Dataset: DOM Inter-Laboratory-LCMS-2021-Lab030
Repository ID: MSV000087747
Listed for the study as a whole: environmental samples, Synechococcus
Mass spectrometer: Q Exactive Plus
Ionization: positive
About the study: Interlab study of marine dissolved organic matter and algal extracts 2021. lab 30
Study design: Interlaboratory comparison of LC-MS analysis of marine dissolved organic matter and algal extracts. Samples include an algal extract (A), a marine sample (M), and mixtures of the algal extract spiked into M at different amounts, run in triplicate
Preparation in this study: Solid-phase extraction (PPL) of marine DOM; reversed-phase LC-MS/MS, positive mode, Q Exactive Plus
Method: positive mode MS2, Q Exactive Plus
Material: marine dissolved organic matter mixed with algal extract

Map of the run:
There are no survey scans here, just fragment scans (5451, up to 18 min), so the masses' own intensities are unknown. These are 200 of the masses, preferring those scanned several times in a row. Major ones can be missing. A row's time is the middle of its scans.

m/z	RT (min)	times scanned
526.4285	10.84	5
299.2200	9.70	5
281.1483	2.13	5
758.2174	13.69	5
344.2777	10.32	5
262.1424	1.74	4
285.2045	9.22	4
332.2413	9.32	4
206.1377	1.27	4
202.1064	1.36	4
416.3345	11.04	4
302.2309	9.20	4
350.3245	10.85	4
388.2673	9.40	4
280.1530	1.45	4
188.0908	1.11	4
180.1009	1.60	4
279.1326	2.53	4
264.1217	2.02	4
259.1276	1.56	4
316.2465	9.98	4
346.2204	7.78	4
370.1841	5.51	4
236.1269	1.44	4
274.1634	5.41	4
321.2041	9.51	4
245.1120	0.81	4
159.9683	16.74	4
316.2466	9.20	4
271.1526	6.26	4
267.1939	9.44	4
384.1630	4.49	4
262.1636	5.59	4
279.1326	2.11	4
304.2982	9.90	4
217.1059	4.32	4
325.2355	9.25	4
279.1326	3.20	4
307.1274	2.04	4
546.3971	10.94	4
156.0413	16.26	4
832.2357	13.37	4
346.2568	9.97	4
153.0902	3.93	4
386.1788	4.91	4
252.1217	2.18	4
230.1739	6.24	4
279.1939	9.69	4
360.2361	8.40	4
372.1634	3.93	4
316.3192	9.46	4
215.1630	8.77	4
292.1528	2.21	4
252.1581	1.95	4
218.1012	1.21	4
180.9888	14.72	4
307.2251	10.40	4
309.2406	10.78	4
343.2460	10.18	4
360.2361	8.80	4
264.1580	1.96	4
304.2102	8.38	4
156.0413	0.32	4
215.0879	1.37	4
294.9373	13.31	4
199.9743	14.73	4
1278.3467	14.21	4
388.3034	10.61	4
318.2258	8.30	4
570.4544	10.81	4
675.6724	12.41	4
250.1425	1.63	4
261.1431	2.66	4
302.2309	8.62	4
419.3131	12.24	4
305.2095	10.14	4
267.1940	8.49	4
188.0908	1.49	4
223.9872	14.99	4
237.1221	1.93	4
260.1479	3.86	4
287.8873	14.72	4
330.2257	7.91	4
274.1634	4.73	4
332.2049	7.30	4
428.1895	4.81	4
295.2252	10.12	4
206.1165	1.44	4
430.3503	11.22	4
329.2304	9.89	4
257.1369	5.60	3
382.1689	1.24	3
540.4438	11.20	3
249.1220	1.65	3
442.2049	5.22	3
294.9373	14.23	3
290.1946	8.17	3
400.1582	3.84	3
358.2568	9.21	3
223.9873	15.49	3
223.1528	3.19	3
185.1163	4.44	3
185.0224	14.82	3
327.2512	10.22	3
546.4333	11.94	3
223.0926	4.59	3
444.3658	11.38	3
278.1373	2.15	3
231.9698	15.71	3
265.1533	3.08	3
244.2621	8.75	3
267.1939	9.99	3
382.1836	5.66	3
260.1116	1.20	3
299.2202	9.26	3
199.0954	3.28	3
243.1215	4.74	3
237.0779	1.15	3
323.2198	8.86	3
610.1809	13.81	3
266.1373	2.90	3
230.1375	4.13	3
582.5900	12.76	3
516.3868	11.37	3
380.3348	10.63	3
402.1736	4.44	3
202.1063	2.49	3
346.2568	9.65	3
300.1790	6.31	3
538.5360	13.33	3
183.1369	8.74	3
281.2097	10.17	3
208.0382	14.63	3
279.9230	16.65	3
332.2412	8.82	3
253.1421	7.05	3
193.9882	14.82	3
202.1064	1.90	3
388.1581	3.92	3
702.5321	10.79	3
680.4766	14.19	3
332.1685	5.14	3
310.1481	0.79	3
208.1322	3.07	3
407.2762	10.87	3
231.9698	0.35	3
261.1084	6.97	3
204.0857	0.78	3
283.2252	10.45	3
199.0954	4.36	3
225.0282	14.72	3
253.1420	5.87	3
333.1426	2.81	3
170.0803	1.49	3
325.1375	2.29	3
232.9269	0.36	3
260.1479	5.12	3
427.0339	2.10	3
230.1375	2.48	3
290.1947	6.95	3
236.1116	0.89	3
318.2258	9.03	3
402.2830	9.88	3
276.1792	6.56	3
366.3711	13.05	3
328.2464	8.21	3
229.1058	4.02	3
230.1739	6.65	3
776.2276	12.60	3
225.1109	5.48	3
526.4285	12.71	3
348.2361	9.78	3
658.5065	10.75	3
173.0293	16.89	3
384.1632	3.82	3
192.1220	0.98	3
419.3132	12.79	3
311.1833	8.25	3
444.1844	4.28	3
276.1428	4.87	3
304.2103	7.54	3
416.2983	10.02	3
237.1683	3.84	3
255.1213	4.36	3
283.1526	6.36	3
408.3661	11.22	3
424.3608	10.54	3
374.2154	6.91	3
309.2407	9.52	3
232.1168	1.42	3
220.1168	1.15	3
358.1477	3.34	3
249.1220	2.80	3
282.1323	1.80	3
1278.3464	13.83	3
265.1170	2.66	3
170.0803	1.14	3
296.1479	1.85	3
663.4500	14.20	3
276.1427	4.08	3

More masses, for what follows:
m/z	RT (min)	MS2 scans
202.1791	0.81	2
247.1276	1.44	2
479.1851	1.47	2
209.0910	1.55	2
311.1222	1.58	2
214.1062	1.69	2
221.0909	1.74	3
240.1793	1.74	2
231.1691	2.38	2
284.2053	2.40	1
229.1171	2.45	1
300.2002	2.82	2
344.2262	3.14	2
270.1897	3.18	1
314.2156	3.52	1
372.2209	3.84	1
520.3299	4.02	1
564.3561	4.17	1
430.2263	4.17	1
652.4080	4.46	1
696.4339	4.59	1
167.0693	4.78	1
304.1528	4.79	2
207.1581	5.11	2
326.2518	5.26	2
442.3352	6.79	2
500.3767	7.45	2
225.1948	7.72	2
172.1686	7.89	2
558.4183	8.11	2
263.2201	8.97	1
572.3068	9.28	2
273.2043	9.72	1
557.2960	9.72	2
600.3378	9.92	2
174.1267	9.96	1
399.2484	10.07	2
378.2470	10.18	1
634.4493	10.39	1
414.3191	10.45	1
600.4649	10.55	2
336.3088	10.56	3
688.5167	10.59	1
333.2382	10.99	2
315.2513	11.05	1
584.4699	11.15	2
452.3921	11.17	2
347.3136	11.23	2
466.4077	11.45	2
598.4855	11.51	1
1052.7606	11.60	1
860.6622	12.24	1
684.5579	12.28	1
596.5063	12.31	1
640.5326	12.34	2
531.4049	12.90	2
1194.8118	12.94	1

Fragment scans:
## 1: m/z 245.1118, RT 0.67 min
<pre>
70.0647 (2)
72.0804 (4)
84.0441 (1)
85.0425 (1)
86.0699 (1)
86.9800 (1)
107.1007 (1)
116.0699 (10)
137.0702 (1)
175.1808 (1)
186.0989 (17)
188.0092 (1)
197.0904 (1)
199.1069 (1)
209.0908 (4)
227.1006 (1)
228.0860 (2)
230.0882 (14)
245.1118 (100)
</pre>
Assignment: [M+H]+ of C10H16N2O5, probably palythine, COC1C(=N)CC(O)(CO)CC1=NCC(=O)O. Class: Carboxylic acids and derivatives.
Structure candidates for C10H16N2O5 [M+H]+, most likely first:
palythine, COC1C(=N)CC(O)(CO)CC1=NCC(=O)O: 84%
none of these: 16%
Peaks:
70.0647 C4H8N+
72.0804 C4H10N+
84.0441 C4H6NO+
116.0699 C5H10NO2+
137.0702 C7H9N2O+
197.0904 C9H13N2O3+
199.1069 C9H15N2O3+
209.0908 C10H13N2O3+
227.1006 C10H15N2O4+
228.0860 C10H14NO5+
230.0882 C9H14N2O5+•
245.1118 C10H17N2O5+ precursor

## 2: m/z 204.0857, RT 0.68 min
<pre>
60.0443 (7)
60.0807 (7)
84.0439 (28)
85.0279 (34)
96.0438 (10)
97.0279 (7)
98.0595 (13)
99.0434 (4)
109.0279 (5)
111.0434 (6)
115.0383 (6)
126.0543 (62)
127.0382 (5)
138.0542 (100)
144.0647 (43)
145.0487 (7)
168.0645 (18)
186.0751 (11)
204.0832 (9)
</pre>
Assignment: C8H15NO6, seen as [M+H-H2O]+. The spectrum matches N-acetylglucosamine, CC(O)=NC1C(O)OC(CO)C(O)C1O (MSI level 2). The spectrum does not separate it from N-Acetyl-D-Mannosamine (CC(=O)NC(C=O)C(O)C(O)C(O)CO). Class: Organic oxygen compounds > Organooxygen compounds.
Peaks:
60.0443 C2H6NO+
84.0439 C4H6NO+
96.0438 C5H6NO+
97.0279 C5H5O2+
98.0595 C5H8NO+
99.0434 C5H7O2+
109.0279 C6H5O2+
126.0543 C6H8NO2+
127.0382 C6H7O3+
138.0542 C7H8NO2+
144.0647 C6H10NO3+
168.0645 C8H10NO3+
186.0751 C8H12NO4+
204.0832 C8H14NO5+ precursor

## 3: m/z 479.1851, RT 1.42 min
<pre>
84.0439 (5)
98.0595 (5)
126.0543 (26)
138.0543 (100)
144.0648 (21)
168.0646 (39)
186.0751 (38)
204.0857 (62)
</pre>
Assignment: Likely (NAG)(NAM)-None, CC(=O)NC1C(OC2C(CO)OC(O)C(NC(C)=O)C2OC(C)C(=O)O)OC(CO)C(O)C1O or a close isomer (C19H32N2O13, [M+H-H2O]+). Class: Organooxygen compounds.
Structure candidates, most likely first:
(NAG)(NAM)-None, CC(=O)NC1C(OC2C(CO)OC(O)C(NC(C)=O)C2OC(C)C(=O)O)OC(CO)C(O)C1O as [M+H-H2O]+: 48%
(NAG)(anNAM)-None, CC(=O)NC1C(OC2C3COC(O3)C(NC(C)=O)C2OC(C)C(=O)O)OC(CO)C(O)C1O as [M+H]+: 7%
beta-MurNAc-(1->4)-GlcpNAc, CC(=O)NC1C(O)OC(CO)C(OC2OC(CO)C(O)C(OC(C)C(=O)O)C2NC(C)=O)C1O as [M+H-H2O]+: 7%
CC(=O)NC1C(OC(=O)C(C)OC2C(O)C(CO)OC(O)C2NC(C)=O)OC(CO)C(O)C1O as [M+H-H2O]+: 3%
none of these: 35%
Peaks:
84.0439 C4H6NO+
98.0595 C5H8NO+
126.0543 C6H8NO2+
138.0543 C7H8NO2+
144.0648 C6H10NO3+
168.0646 C8H10NO3+
186.0751 C8H12NO4+
204.0857 C8H14NO5+

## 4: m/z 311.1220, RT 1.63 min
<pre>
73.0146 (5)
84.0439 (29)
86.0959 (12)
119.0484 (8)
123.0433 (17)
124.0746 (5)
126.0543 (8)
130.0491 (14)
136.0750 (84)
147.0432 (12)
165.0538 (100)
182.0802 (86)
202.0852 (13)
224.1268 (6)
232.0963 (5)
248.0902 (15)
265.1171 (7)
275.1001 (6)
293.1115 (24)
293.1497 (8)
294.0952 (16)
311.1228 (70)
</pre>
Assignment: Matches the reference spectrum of Glutamyltyrosine. Formula C14H18N2O6, ion [M+H]+, structure O=C(CCC(N)C(=O)O)NC(Cc1ccc(O)cc1)C(=O)O. Class: Organic acids and derivatives / Carboxylic acids and derivatives.
Peaks:
84.0439 C4H6NO+
119.0484 C8H7O+
123.0433 C7H7O2+
130.0491 C5H8NO3+ from *C(=O)CCC(N)C(=O)O
136.0750 C8H10NO+ tyrosine immonium
147.0432 C9H7O2+
165.0538 C9H9O3+ from *C(Cc1ccc(O)cc1)C(=O)O
182.0802 C9H12NO3+ from *NC(Cc1ccc(O)cc1)C(=O)O
202.0852 C12H12NO2+
248.0902 C13H14NO4+
294.0952 C14H16NO6+
311.1228 C14H19N2O6+ precursor

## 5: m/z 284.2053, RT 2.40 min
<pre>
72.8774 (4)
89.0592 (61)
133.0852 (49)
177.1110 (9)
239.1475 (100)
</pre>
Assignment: [M+NH4]+ of C12H26O6; best candidate, uncertain: 3,6,9,12,15-Pentaoxaheptadecan-1-ol, CCOCCOCCOCCOCCOCCO. Class: Organooxygen compounds.
Structure candidates for C12H26O6 [M+NH4]+, most likely first:
3,6,9,12,15-Pentaoxaheptadecan-1-ol, CCOCCOCCOCCOCCOCCO: 54%
none of these: 46%
Peaks:
89.0592 C4H9O2+
133.0852 C6H13O3+
239.1475 C10H23O6+

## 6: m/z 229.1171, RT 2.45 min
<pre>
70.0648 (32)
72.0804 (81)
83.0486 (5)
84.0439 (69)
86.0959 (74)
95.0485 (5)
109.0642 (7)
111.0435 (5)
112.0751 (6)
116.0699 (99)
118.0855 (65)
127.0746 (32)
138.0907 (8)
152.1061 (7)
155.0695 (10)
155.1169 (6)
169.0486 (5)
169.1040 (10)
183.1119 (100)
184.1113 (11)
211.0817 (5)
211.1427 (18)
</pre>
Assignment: Level 3: C10H16N2O4 | [M+H]+ | Pyroglutamylvaline or isomer | CC(C)C(NC(=O)C1CCC(=O)N1)C(=O)O. Belongs to Organic acids and derivatives / Carboxylic acids and derivatives.
Peaks:
70.0648 C4H8N+
72.0804 C4H10N+
84.0439 C4H6NO+
86.0959 C5H12N+
116.0699 C5H10NO2+
118.0855 C5H12NO2+
138.0907 C8H12NO+
155.1169 C8H15N2O+
183.1119 C9H15N2O2+

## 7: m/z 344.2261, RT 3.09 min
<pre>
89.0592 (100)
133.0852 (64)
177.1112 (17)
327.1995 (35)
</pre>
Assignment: [M+NH4]+ of C14H30O8: heptaethylene glycol, OCCOCCOCCOCCOCCOCCOCCO. Class: Organooxygen compounds.
Structure candidates for C14H30O8 [M+NH4]+, most likely first:
heptaethylene glycol, OCCOCCOCCOCCOCCOCCOCCO: 96%
none of these: 4%
Peaks:
89.0592 C4H9O2+ from *CCOCCO
133.0852 C6H13O3+ from *CCOCCOCCO
177.1112 C8H17O4+ from *CCOCCOCCOCCO
327.1995 C14H31O8+

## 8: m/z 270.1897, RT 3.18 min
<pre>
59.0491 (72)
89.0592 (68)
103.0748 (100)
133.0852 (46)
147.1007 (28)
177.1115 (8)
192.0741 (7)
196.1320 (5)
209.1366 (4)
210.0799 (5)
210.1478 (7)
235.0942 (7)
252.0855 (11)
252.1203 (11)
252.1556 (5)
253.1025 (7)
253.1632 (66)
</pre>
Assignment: [M+NH4]+ of C11H24O6; best candidate, uncertain: 2,5,8,11,14-Pentaoxahexadecan-16-ol, COCCOCCOCCOCCOCCO.
Structure candidates for C11H24O6 [M+NH4]+, most likely first:
2,5,8,11,14-Pentaoxahexadecan-16-ol, COCCOCCOCCOCCOCCO: 64%
none of these: 36%
Peaks:
59.0491 C3H7O+
89.0592 C4H9O2+
103.0748 C5H11O2+
133.0852 C6H13O3+
147.1007 C7H15O3+
177.1115 C8H17O4+
209.1366 C9H21O5+
253.1632 C11H25O6+

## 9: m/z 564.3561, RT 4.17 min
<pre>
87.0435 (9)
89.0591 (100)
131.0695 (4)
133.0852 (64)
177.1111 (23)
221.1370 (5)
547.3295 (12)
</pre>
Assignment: [M+NH4]+ of dodecaethylene glycol (C24H50O13); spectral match. OCCOCCOCCOCCOCCOCCOCCOCCOCCOCCOCCOCCO. Class: Organic oxygen compounds > Organooxygen compounds.
Peaks:
87.0435 C4H7O2+
89.0591 C4H9O2+ from *CCOCCO
131.0695 C6H11O3+
133.0852 C6H13O3+ from *CCOCCOCCO
177.1111 C8H17O4+ from *CCOCCOCCOCCO
221.1370 C10H21O5+ from *CCOCCOCCOCCOCCO
547.3295 C24H51O13+

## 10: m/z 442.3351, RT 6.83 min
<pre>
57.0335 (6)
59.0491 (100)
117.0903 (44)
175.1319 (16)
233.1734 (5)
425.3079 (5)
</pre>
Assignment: [M+NH4]+ of C21H44O8, probably PPG (7), CC(O)COC(C)COC(C)COC(C)COC(C)COC(C)COC(C)CO. Class: Organooxygen compounds.
Structure candidates for C21H44O8 [M+NH4]+, most likely first:
PPG (7), CC(O)COC(C)COC(C)COC(C)COC(C)COC(C)COC(C)CO: 86%
CC(O)COCC(C)OCC(C)OCC(C)OCC(C)OCC(C)OCC(C)O: 3%
none of these: 11%
Peaks:
57.0335 C3H5O+
59.0491 C3H7O+
117.0903 C6H13O2+
175.1319 C9H19O3+
233.1734 C12H25O4+
425.3079 C21H45O8+

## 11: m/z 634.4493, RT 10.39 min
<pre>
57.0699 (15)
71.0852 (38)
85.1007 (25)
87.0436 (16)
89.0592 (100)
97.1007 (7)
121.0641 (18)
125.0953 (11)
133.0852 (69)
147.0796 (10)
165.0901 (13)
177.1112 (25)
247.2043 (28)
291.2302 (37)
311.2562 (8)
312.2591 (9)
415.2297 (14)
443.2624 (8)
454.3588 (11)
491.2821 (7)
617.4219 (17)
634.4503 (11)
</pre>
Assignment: Putatively Nonoxynol-9 (C33H60O10, [M+NH4]+): C(O)COCCOCCOCCOCCOCCOCCOCCOCCOc1ccc(CCCCCCCCC)cc1. Belongs to Benzenoids / Phenol ethers.
Peaks:
57.0699 C4H9+ from *CCCC
71.0852 C5H11+ from *CCCCC
85.1007 C6H13+ from *CCCCCC
87.0436 C4H7O2+
89.0592 C4H9O2+ from *CCOCCO
121.0641 C8H9O+
133.0852 C6H13O3+ from *CCOCCOCCO
147.0796 C10H11O+
165.0901 C10H13O2+
177.1112 C8H17O4+ from *CCOCCOCCOCCO
247.2043 C17H27O+ from *CCOc1ccc(CCCCCCCCC)cc1
291.2302 C19H31O2+ from *CCOCCOc1ccc(CCCCCCCCC)cc1
491.2821 C24H43O10+ from *c1ccc(OCCOCCOCCOCCOCCOCCOCCOCCOCCO)cc1
617.4219 C33H61O10+
634.4503 C33H64NO10+ precursor

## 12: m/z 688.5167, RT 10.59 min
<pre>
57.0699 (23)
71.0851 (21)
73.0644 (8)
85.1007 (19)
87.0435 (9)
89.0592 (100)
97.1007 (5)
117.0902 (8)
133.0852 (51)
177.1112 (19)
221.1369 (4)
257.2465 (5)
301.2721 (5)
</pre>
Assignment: [M+NH4]+ of C34H70O12; a weak lead is CCCCCCCCCCCCOCCOCCOCCOCCOCCOCCOCCOCCOCCOCCOCCO or something close to it. Class: Organooxygen compounds.
Peaks:
57.0699 C4H9+
71.0851 C5H11+
73.0644 C4H9O+
85.1007 C6H13+
87.0435 C4H7O2+
89.0592 C4H9O2+
97.1007 C7H13+
117.0902 C6H13O2+
133.0852 C6H13O3+
177.1112 C8H17O4+
221.1369 C10H21O5+
257.2465 C16H33O2+
301.2721 C18H37O3+

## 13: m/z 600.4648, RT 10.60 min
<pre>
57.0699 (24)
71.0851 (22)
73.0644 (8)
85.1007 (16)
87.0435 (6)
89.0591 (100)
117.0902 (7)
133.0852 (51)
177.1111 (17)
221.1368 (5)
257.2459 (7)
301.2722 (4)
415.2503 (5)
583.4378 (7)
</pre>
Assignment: C30H62O10, seen as [M+NH4]+. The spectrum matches Polidocanol, CCCCCCCCCCCCOCCOCCOCCOCCOCCOCCOCCOCCOCCO (MSI level 2). Branching and double-bond position are not determined by this spectrum. (Organic oxygen compounds > Organooxygen compounds).
Peaks:
57.0699 C4H9+
71.0851 C5H11+
73.0644 C4H9O+
85.1007 C6H13+
87.0435 C4H7O2+
89.0591 C4H9O2+
117.0902 C6H13O2+
133.0852 C6H13O3+
177.1111 C8H17O4+
221.1368 C10H21O5+
257.2459 C16H33O2+
301.2722 C18H37O3+
415.2503 C18H39O10+
583.4378 C30H63O10+

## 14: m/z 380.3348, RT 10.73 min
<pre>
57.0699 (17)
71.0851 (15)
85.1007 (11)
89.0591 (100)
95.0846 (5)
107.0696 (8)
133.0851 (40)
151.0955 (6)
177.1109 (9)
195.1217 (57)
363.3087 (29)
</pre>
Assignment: Likely 3,6,9,12-Tetraoxatetracosan-1-ol, CCCCCCCCCCCCOCCOCCOCCOCCO or a close isomer (C20H42O5, [M+NH4]+). Class: Organooxygen compounds.
Peaks:
57.0699 C4H9+
71.0851 C5H11+
85.1007 C6H13+
95.0846 C7H11+
107.0696 C4H11O3+
151.0955 C6H15O4+
195.1217 C8H19O5+
363.3087 C20H43O5+

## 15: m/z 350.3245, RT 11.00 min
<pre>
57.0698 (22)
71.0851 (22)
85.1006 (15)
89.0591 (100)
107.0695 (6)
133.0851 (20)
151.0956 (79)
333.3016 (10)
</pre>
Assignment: [M+NH4]+ of C19H40O4; a weak lead is 2-[2-(2-tridecoxyethoxy)ethoxy]ethanol, CCCCCCCCCCCCCOCCOCCOCCO or something close to it. Class: Organooxygen compounds.
Peaks:
57.0698 C4H9+
71.0851 C5H11+
85.1006 C6H13+
107.0695 C4H11O3+
151.0956 C6H15O4+

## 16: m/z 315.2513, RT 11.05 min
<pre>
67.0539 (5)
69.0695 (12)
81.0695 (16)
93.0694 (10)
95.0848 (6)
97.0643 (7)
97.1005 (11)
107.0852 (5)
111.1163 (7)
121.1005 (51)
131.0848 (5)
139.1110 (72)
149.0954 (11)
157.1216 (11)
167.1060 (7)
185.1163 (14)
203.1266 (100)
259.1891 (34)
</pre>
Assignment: Level 2: Dibutyl sebacate | C18H34O4 | [M+H]+ | O=C(CCCCCCCCC(=O)OCCCC)OCCCC. Belongs to Fatty Acyls.
Peaks:
67.0539 C5H7+
69.0695 C5H9+
81.0695 C6H9+
93.0694 C7H9+
95.0848 C7H11+
97.0643 C6H9O+
97.1005 C7H13+
107.0852 C8H11+
111.1163 C8H15+
131.0848 C10H11+
139.1110 C9H15O+
149.0954 C10H13O+
157.1216 C9H17O2+ from *CCCCC(=O)OCCCC
167.1060 C10H15O2+
185.1163 C10H17O3+
203.1266 C10H19O4+
259.1891 C14H27O4+ from *OC(=O)CCCCCCCCC(=O)OCCCC

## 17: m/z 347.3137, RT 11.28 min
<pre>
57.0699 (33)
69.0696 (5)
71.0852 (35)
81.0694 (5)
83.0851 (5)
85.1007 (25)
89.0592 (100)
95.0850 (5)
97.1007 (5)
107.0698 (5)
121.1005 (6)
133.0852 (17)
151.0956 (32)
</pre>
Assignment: [M+H]+ of C20H42O4; a weak lead is 2-[2-(2-tetradecoxyethoxy)ethoxy]ethanol, CCCCCCCCCCCCCCOCCOCCOCCO or something close to it. Class: Organooxygen compounds.
Peaks:
57.0699 C4H9+
69.0696 C5H9+
71.0852 C5H11+
81.0694 C6H9+
83.0851 C6H11+
85.1007 C6H13+
95.0850 C7H11+
97.1007 C7H13+
107.0698 C4H11O3+
151.0956 C6H15O4+

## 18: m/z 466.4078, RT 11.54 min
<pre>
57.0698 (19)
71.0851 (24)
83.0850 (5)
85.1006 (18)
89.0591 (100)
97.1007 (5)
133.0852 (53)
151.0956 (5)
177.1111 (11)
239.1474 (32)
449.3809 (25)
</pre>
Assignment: [M+NH4]+ of C25H52O6; a weak lead is CCCCCCCCCCCCCCCOCCOCCOCCOCCOCCO or something close to it. Class: Organooxygen compounds.
Peaks:
57.0698 C4H9+
71.0851 C5H11+
83.0850 C6H11+
85.1006 C6H13+
97.1007 C7H13+
151.0956 C6H15O4+
239.1474 C10H23O6+
449.3809 C25H53O6+

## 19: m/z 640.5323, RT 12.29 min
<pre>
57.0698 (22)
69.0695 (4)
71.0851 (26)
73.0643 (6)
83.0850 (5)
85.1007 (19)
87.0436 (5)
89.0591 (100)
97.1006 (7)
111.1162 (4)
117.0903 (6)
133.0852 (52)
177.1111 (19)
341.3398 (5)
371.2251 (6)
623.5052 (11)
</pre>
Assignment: [M+NH4]+ of C34H70O9; a weak lead is CCCCCCCCCCCCCCCCCCOCCOCCOCCOCCOCCOCCOCCOCCO or something close to it. Class: Organooxygen compounds.
Peaks:
57.0698 C4H9+
69.0695 C5H9+
71.0851 C5H11+
73.0643 C4H9O+
83.0850 C6H11+
85.1007 C6H13+
87.0436 C4H7O2+
97.1006 C7H13+
111.1162 C8H15+
117.0903 C6H13O2+
341.3398 C22H45O2+
371.2251 C16H35O9+
623.5052 C34H71O9+

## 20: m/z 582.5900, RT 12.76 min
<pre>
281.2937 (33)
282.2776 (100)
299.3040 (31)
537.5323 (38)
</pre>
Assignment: [M+NH4]+ of C36H72N2O2; a weak lead is N-[2-(hexadecanoylamino)ethyl]octadecanamide, CCCCCCCCCCCCCCCCCC(=O)NCCNC(=O)CCCCCCCCCCCCCCC or something close to it.
Peaks:
281.2937 C18H37N2+
282.2776 C18H36NO+
299.3040 C18H39N2O+
537.5323 C34H69N2O2+

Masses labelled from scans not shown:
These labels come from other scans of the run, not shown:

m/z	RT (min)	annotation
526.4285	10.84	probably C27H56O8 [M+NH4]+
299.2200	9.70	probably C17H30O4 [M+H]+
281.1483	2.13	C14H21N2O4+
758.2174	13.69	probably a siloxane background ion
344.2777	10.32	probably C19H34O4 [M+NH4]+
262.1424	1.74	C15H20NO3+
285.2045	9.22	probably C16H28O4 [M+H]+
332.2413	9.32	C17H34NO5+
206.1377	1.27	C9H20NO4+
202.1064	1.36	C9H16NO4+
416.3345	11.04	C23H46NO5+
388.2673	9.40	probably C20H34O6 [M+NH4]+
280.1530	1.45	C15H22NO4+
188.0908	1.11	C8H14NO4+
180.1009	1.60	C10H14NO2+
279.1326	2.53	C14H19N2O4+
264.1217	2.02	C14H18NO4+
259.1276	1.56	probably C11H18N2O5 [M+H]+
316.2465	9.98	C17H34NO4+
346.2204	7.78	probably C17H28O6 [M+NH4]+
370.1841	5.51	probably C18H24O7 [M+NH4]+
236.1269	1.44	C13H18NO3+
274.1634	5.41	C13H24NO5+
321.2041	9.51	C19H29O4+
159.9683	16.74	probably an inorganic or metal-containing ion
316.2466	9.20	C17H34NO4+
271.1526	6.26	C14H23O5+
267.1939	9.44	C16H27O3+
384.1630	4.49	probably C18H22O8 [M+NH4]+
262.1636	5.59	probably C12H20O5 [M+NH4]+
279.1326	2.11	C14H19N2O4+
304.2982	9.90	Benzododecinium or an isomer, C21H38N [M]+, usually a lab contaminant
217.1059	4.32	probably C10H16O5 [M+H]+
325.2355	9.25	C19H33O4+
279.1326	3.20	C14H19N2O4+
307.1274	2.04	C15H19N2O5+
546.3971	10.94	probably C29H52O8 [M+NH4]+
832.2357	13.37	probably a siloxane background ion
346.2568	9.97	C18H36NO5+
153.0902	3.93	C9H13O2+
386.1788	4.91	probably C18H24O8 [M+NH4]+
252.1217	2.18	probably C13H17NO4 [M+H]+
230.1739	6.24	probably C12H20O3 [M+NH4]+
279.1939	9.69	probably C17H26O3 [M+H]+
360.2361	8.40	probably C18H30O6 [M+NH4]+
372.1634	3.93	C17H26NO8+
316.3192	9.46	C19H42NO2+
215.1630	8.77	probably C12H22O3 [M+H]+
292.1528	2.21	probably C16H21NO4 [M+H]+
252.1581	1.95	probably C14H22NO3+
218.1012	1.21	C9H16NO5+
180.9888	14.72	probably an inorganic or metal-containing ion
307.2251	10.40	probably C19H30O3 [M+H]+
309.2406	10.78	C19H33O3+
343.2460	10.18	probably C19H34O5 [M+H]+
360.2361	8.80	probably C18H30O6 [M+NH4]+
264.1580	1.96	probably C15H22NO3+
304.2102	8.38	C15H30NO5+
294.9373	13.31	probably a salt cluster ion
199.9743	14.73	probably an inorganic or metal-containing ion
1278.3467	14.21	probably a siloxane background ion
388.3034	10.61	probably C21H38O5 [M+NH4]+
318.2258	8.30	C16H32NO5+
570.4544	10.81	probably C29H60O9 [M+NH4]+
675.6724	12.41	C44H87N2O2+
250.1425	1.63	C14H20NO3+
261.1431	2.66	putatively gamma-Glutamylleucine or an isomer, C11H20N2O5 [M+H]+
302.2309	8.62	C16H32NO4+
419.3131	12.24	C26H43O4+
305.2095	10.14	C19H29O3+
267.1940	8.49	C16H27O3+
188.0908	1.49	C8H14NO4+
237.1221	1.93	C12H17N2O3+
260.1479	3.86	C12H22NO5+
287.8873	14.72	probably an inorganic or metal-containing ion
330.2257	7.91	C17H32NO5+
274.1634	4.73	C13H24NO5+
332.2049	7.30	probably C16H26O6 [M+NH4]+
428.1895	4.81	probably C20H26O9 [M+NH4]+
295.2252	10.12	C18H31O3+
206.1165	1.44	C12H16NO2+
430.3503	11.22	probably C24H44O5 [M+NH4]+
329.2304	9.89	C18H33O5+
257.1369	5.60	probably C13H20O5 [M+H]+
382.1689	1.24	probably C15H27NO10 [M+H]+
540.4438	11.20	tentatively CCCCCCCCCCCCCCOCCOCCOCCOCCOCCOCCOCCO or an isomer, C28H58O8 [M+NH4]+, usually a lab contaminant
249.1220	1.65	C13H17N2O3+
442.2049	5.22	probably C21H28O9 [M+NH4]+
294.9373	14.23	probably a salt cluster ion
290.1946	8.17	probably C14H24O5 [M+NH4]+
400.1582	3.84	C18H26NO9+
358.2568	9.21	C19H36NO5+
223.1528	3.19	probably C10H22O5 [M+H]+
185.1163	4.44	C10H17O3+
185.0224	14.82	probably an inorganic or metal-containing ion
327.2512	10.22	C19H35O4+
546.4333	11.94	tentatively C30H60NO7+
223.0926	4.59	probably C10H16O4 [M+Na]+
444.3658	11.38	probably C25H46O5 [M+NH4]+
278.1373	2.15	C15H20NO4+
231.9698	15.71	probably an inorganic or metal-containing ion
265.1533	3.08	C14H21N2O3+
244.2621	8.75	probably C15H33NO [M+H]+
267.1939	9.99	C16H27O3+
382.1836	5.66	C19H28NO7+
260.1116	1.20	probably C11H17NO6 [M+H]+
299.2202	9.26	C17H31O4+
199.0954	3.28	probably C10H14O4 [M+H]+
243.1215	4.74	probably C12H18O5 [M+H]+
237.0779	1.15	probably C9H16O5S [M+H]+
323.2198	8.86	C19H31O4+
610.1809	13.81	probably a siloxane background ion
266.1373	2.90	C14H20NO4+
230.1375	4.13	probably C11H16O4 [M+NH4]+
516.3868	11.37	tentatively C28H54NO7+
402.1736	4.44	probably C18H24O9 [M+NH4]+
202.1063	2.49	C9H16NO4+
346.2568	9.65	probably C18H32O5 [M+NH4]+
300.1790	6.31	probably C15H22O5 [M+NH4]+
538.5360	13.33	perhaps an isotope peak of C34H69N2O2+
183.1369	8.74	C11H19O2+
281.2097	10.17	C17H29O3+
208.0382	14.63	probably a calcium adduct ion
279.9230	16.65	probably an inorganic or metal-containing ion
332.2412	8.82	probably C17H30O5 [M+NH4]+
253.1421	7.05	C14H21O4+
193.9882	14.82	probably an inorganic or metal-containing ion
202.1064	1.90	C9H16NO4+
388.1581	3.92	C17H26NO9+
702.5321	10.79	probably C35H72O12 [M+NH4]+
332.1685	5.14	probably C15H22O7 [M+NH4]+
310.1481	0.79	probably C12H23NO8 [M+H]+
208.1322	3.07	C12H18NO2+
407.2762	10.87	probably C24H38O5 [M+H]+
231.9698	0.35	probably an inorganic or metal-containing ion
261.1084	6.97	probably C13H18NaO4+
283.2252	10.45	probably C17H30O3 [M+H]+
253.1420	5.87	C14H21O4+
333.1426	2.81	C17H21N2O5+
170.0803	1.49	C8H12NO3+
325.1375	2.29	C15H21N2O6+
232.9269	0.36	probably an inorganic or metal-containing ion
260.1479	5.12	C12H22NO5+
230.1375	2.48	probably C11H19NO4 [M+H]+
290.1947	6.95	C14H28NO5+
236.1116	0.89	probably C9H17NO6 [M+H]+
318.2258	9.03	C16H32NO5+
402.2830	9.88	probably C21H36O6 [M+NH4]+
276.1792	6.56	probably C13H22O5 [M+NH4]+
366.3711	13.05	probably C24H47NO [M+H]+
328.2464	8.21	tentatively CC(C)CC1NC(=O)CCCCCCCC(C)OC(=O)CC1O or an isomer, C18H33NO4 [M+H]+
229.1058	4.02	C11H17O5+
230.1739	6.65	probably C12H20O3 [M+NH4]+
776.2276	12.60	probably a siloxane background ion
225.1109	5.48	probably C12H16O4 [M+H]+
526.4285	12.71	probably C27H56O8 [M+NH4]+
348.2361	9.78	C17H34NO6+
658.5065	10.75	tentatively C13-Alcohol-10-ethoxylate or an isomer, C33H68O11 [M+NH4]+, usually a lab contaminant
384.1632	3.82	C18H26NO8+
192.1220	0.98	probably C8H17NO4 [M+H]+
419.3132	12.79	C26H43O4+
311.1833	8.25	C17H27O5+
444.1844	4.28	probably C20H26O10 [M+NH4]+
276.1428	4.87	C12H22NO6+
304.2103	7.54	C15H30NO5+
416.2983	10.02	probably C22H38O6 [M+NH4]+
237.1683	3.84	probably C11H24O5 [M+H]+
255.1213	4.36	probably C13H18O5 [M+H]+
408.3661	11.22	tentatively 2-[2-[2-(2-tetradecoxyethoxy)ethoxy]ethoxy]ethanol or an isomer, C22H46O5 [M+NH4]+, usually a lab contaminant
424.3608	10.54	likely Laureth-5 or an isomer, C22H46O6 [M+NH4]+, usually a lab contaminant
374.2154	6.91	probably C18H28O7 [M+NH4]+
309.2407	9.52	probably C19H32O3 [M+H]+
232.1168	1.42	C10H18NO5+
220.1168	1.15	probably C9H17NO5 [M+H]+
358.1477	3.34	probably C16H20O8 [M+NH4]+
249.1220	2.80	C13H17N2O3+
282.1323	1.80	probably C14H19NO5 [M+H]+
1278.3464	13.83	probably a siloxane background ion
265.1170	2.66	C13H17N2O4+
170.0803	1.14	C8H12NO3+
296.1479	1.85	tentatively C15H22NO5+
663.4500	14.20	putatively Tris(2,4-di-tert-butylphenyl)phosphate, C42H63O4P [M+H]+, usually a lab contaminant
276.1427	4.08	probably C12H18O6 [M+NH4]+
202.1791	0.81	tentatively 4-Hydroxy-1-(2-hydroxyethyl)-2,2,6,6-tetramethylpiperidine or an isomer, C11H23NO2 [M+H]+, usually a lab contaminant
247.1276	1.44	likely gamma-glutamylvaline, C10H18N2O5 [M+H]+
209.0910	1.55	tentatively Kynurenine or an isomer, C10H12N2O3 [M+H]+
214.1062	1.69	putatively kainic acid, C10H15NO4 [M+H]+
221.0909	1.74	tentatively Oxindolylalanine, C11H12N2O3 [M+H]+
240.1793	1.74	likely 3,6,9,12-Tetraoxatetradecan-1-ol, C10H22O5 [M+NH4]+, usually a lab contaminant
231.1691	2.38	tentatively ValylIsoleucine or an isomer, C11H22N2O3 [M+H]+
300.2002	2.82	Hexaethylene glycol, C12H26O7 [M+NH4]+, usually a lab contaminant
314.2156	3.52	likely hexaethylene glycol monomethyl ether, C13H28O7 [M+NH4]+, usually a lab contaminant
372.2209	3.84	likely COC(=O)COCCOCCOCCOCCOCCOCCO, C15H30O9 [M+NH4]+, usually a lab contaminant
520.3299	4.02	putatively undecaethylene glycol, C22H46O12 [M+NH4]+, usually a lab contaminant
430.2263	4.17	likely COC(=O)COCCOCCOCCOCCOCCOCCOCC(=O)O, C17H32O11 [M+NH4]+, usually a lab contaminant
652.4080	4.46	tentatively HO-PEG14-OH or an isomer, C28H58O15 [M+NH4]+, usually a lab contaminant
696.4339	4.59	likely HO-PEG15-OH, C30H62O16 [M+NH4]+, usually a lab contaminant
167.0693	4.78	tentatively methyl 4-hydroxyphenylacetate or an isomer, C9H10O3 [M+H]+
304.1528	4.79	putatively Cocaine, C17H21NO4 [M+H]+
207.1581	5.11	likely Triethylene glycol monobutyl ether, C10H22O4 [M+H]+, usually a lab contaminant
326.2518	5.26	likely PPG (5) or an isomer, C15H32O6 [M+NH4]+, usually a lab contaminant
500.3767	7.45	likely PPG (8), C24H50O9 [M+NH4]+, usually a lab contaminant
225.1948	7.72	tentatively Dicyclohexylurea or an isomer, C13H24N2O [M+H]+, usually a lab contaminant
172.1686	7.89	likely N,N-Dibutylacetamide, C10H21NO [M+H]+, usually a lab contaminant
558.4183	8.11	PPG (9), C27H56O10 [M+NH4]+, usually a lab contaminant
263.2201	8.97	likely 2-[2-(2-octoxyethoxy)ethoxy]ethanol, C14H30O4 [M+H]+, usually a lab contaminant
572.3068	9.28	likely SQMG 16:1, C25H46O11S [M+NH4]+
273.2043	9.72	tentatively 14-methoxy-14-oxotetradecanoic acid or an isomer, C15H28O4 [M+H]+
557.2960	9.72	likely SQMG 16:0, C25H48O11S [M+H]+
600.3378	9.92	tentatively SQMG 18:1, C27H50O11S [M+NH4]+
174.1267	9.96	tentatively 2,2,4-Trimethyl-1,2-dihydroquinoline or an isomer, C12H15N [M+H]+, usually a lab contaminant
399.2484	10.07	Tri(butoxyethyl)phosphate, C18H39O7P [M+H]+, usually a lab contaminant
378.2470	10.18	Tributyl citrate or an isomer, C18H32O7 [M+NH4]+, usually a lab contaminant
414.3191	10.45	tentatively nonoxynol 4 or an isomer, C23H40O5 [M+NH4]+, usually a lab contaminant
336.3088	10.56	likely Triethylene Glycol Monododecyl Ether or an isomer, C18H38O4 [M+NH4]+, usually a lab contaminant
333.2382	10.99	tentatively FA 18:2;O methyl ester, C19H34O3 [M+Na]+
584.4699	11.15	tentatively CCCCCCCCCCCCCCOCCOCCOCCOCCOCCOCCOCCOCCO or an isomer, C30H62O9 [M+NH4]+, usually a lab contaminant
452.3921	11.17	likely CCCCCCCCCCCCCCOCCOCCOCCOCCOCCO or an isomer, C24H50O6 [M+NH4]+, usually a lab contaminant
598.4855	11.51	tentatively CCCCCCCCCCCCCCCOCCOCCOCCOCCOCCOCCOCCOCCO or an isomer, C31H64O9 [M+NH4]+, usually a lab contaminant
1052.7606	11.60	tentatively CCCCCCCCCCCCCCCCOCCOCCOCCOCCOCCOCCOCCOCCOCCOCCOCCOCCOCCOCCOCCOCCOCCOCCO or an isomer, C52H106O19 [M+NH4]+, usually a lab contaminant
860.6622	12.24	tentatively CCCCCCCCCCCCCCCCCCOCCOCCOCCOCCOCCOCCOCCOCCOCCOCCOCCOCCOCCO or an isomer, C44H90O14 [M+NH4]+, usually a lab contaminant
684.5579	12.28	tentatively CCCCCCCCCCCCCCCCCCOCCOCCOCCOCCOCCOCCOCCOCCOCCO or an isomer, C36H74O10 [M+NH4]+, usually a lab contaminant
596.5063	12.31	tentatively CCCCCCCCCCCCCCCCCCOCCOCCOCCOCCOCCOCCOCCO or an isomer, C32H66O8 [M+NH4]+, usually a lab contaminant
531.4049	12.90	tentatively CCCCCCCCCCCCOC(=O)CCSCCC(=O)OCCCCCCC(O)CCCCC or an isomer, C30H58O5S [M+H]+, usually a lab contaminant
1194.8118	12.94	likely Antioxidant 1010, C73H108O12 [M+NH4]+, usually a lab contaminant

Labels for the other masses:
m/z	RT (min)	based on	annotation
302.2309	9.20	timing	probably [M+NH4]+ of the molecule that gives 285.2045 (C16H28O4)
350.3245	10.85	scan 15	tentatively 2-[2-(2-tridecoxyethoxy)ethoxy]ethanol or an isomer, C19H40O4 [M+NH4]+, usually a lab contaminant
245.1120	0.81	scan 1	likely palythine, C10H16N2O5 [M+H]+
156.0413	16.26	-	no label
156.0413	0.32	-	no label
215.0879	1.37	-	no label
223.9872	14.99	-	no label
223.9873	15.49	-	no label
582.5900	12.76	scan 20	tentatively N-[2-(hexadecanoylamino)ethyl]octadecanamide or an isomer, C36H72N2O2 [M+NH4]+, usually a lab contaminant
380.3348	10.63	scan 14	likely 3,6,9,12-Tetraoxatetracosan-1-ol or an isomer, C20H42O5 [M+NH4]+, usually a lab contaminant
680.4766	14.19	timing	probably [M+NH4]+ of the molecule that gives 663.4500 (putatively Tris(2,4-di-tert-butylphenyl)phosphate), usually a lab contaminant
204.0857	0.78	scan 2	putatively N-acetylglucosamine or an isomer, C8H15NO6 [M+H-H2O]+
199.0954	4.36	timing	probably [M+H-H2O]+ of the molecule that gives 217.1059 (C10H16O5)
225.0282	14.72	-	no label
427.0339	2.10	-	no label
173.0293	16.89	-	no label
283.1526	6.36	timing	probably [M+H]+ of the molecule that gives 300.1790 (C15H22O5)
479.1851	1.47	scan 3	likely (NAG)(NAM)-None or an isomer, C19H32N2O13 [M+H-H2O]+
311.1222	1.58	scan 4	putatively Glutamyltyrosine, C14H18N2O6 [M+H]+
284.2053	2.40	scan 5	tentatively 3,6,9,12,15-Pentaoxaheptadecan-1-ol, C12H26O6 [M+NH4]+, usually a lab contaminant
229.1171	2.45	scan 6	tentatively Pyroglutamylvaline or an isomer, C10H16N2O4 [M+H]+
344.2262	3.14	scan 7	heptaethylene glycol, C14H30O8 [M+NH4]+, usually a lab contaminant
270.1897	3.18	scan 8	tentatively 2,5,8,11,14-Pentaoxahexadecan-16-ol, C11H24O6 [M+NH4]+, usually a lab contaminant
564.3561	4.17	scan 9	putatively dodecaethylene glycol, C24H50O13 [M+NH4]+, usually a lab contaminant
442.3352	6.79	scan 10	likely PPG (7), C21H44O8 [M+NH4]+, usually a lab contaminant
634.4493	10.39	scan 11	putatively Nonoxynol-9, C33H60O10 [M+NH4]+, usually a lab contaminant
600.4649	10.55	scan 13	putatively Polidocanol or an isomer, C30H62O10 [M+NH4]+, usually a lab contaminant
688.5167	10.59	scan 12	tentatively CCCCCCCCCCCCOCCOCCOCCOCCOCCOCCOCCOCCOCCOCCOCCO or an isomer, C34H70O12 [M+NH4]+, usually a lab contaminant
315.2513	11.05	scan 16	putatively Dibutyl sebacate, C18H34O4 [M+H]+, usually a lab contaminant
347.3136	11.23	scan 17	tentatively 2-[2-(2-tetradecoxyethoxy)ethoxy]ethanol or an isomer, C20H42O4 [M+H]+, usually a lab contaminant
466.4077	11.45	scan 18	tentatively CCCCCCCCCCCCCCCOCCOCCOCCOCCOCCO or an isomer, C25H52O6 [M+NH4]+, usually a lab contaminant
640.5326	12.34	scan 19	tentatively CCCCCCCCCCCCCCCCCCOCCOCCOCCOCCOCCOCCOCCOCCO or an isomer, C34H70O9 [M+NH4]+, usually a lab contaminant

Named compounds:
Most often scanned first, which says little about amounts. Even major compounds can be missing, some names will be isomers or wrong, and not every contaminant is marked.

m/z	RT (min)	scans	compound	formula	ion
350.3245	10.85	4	tentatively 2-[2-(2-tridecoxyethoxy)ethoxy]ethanol or an isomer, usually a lab contaminant	C19H40O4	[M+NH4]+
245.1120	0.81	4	likely palythine	C10H16N2O5	[M+H]+
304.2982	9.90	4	Benzododecinium or an isomer, usually a lab contaminant	C21H38N	[M]+
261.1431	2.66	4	putatively gamma-Glutamylleucine or an isomer	C11H20N2O5	[M+H]+
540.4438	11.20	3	tentatively CCCCCCCCCCCCCCOCCOCCOCCOCCOCCOCCOCCO or an isomer, usually a lab contaminant	C28H58O8	[M+NH4]+
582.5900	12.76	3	tentatively N-[2-(hexadecanoylamino)ethyl]octadecanamide or an isomer, usually a lab contaminant	C36H72N2O2	[M+NH4]+
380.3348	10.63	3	likely 3,6,9,12-Tetraoxatetracosan-1-ol or an isomer, usually a lab contaminant	C20H42O5	[M+NH4]+
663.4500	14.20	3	putatively Tris(2,4-di-tert-butylphenyl)phosphate, usually a lab contaminant	C42H63O4P	[M+H]+
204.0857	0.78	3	putatively N-acetylglucosamine or an isomer	C8H15NO6	[M+H-H2O]+
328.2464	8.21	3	tentatively CC(C)CC1NC(=O)CCCCCCCC(C)OC(=O)CC1O or an isomer	C18H33NO4	[M+H]+
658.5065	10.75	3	tentatively C13-Alcohol-10-ethoxylate or an isomer, usually a lab contaminant	C33H68O11	[M+NH4]+
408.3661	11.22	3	tentatively 2-[2-[2-(2-tetradecoxyethoxy)ethoxy]ethoxy]ethanol or an isomer, usually a lab contaminant	C22H46O5	[M+NH4]+
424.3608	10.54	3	likely Laureth-5 or an isomer, usually a lab contaminant	C22H46O6	[M+NH4]+
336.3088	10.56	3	likely Triethylene Glycol Monododecyl Ether or an isomer, usually a lab contaminant	C18H38O4	[M+NH4]+
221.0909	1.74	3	tentatively Oxindolylalanine	C11H12N2O3	[M+H]+
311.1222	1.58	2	putatively Glutamyltyrosine	C14H18N2O6	[M+H]+
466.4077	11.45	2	tentatively CCCCCCCCCCCCCCCOCCOCCOCCOCCOCCO or an isomer, usually a lab contaminant	C25H52O6	[M+NH4]+
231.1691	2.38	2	tentatively ValylIsoleucine or an isomer	C11H22N2O3	[M+H]+
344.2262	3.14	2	heptaethylene glycol, usually a lab contaminant	C14H30O8	[M+NH4]+
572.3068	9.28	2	likely SQMG 16:1	C25H46O11S	[M+NH4]+
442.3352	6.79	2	likely PPG (7), usually a lab contaminant	C21H44O8	[M+NH4]+
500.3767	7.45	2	likely PPG (8), usually a lab contaminant	C24H50O9	[M+NH4]+
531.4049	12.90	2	tentatively CCCCCCCCCCCCOC(=O)CCSCCC(=O)OCCCCCCC(O)CCCCC or an isomer, usually a lab contaminant	C30H58O5S	[M+H]+
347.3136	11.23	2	tentatively 2-[2-(2-tetradecoxyethoxy)ethoxy]ethanol or an isomer, usually a lab contaminant	C20H42O4	[M+H]+
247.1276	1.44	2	likely gamma-glutamylvaline	C10H18N2O5	[M+H]+
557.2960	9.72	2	likely SQMG 16:0	C25H48O11S	[M+H]+
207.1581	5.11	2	likely Triethylene glycol monobutyl ether, usually a lab contaminant	C10H22O4	[M+H]+
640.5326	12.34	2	tentatively CCCCCCCCCCCCCCCCCCOCCOCCOCCOCCOCCOCCOCCOCCO or an isomer, usually a lab contaminant	C34H70O9	[M+NH4]+
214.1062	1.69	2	putatively kainic acid	C10H15NO4	[M+H]+
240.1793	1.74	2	likely 3,6,9,12-Tetraoxatetradecan-1-ol, usually a lab contaminant	C10H22O5	[M+NH4]+
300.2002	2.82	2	Hexaethylene glycol, usually a lab contaminant	C12H26O7	[M+NH4]+
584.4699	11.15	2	tentatively CCCCCCCCCCCCCCOCCOCCOCCOCCOCCOCCOCCOCCO or an isomer, usually a lab contaminant	C30H62O9	[M+NH4]+
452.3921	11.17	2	likely CCCCCCCCCCCCCCOCCOCCOCCOCCOCCO or an isomer, usually a lab contaminant	C24H50O6	[M+NH4]+
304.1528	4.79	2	putatively Cocaine	C17H21NO4	[M+H]+
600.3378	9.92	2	tentatively SQMG 18:1	C27H50O11S	[M+NH4]+
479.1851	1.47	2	likely (NAG)(NAM)-None or an isomer	C19H32N2O13	[M+H-H2O]+
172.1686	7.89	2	likely N,N-Dibutylacetamide, usually a lab contaminant	C10H21NO	[M+H]+
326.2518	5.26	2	likely PPG (5) or an isomer, usually a lab contaminant	C15H32O6	[M+NH4]+
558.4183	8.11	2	PPG (9), usually a lab contaminant	C27H56O10	[M+NH4]+
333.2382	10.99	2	tentatively FA 18:2;O methyl ester	C19H34O3	[M+Na]+
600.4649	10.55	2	putatively Polidocanol or an isomer, usually a lab contaminant	C30H62O10	[M+NH4]+
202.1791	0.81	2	tentatively 4-Hydroxy-1-(2-hydroxyethyl)-2,2,6,6-tetramethylpiperidine or an isomer, usually a lab contaminant	C11H23NO2	[M+H]+
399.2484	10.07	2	Tri(butoxyethyl)phosphate, usually a lab contaminant	C18H39O7P	[M+H]+
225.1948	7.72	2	tentatively Dicyclohexylurea or an isomer, usually a lab contaminant	C13H24N2O	[M+H]+
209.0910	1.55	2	tentatively Kynurenine or an isomer	C10H12N2O3	[M+H]+
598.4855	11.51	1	tentatively CCCCCCCCCCCCCCCOCCOCCOCCOCCOCCOCCOCCOCCO or an isomer, usually a lab contaminant	C31H64O9	[M+NH4]+
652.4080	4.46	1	tentatively HO-PEG14-OH or an isomer, usually a lab contaminant	C28H58O15	[M+NH4]+
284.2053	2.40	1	tentatively 3,6,9,12,15-Pentaoxaheptadecan-1-ol, usually a lab contaminant	C12H26O6	[M+NH4]+
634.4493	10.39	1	putatively Nonoxynol-9, usually a lab contaminant	C33H60O10	[M+NH4]+
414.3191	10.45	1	tentatively nonoxynol 4 or an isomer, usually a lab contaminant	C23H40O5	[M+NH4]+
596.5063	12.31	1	tentatively CCCCCCCCCCCCCCCCCCOCCOCCOCCOCCOCCOCCOCCO or an isomer, usually a lab contaminant	C32H66O8	[M+NH4]+
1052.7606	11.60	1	tentatively CCCCCCCCCCCCCCCCOCCOCCOCCOCCOCCOCCOCCOCCOCCOCCOCCOCCOCCOCCOCCOCCOCCOCCO or an isomer, usually a lab contaminant	C52H106O19	[M+NH4]+
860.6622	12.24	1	tentatively CCCCCCCCCCCCCCCCCCOCCOCCOCCOCCOCCOCCOCCOCCOCCOCCOCCOCCOCCO or an isomer, usually a lab contaminant	C44H90O14	[M+NH4]+
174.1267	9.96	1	tentatively 2,2,4-Trimethyl-1,2-dihydroquinoline or an isomer, usually a lab contaminant	C12H15N	[M+H]+
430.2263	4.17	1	likely COC(=O)COCCOCCOCCOCCOCCOCCOCC(=O)O, usually a lab contaminant	C17H32O11	[M+NH4]+
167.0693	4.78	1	tentatively methyl 4-hydroxyphenylacetate or an isomer	C9H10O3	[M+H]+
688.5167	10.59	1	tentatively CCCCCCCCCCCCOCCOCCOCCOCCOCCOCCOCCOCCOCCOCCOCCO or an isomer, usually a lab contaminant	C34H70O12	[M+NH4]+
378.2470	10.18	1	Tributyl citrate or an isomer, usually a lab contaminant	C18H32O7	[M+NH4]+
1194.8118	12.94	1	likely Antioxidant 1010, usually a lab contaminant	C73H108O12	[M+NH4]+
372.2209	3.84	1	likely COC(=O)COCCOCCOCCOCCOCCOCCO, usually a lab contaminant	C15H30O9	[M+NH4]+
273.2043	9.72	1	tentatively 14-methoxy-14-oxotetradecanoic acid or an isomer	C15H28O4	[M+H]+
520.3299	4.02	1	putatively undecaethylene glycol, usually a lab contaminant	C22H46O12	[M+NH4]+
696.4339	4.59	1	likely HO-PEG15-OH, usually a lab contaminant	C30H62O16	[M+NH4]+
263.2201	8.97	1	likely 2-[2-(2-octoxyethoxy)ethoxy]ethanol, usually a lab contaminant	C14H30O4	[M+H]+
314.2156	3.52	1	likely hexaethylene glycol monomethyl ether, usually a lab contaminant	C13H28O7	[M+NH4]+
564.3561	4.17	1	putatively dodecaethylene glycol, usually a lab contaminant	C24H50O13	[M+NH4]+
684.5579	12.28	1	tentatively CCCCCCCCCCCCCCCCCCOCCOCCOCCOCCOCCOCCOCCOCCOCCO or an isomer, usually a lab contaminant	C36H74O10	[M+NH4]+
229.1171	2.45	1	tentatively Pyroglutamylvaline or an isomer	C10H16N2O4	[M+H]+
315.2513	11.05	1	putatively Dibutyl sebacate, usually a lab contaminant	C18H34O4	[M+H]+
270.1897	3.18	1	tentatively 2,5,8,11,14-Pentaoxahexadecan-16-ol, usually a lab contaminant	C11H24O6	[M+NH4]+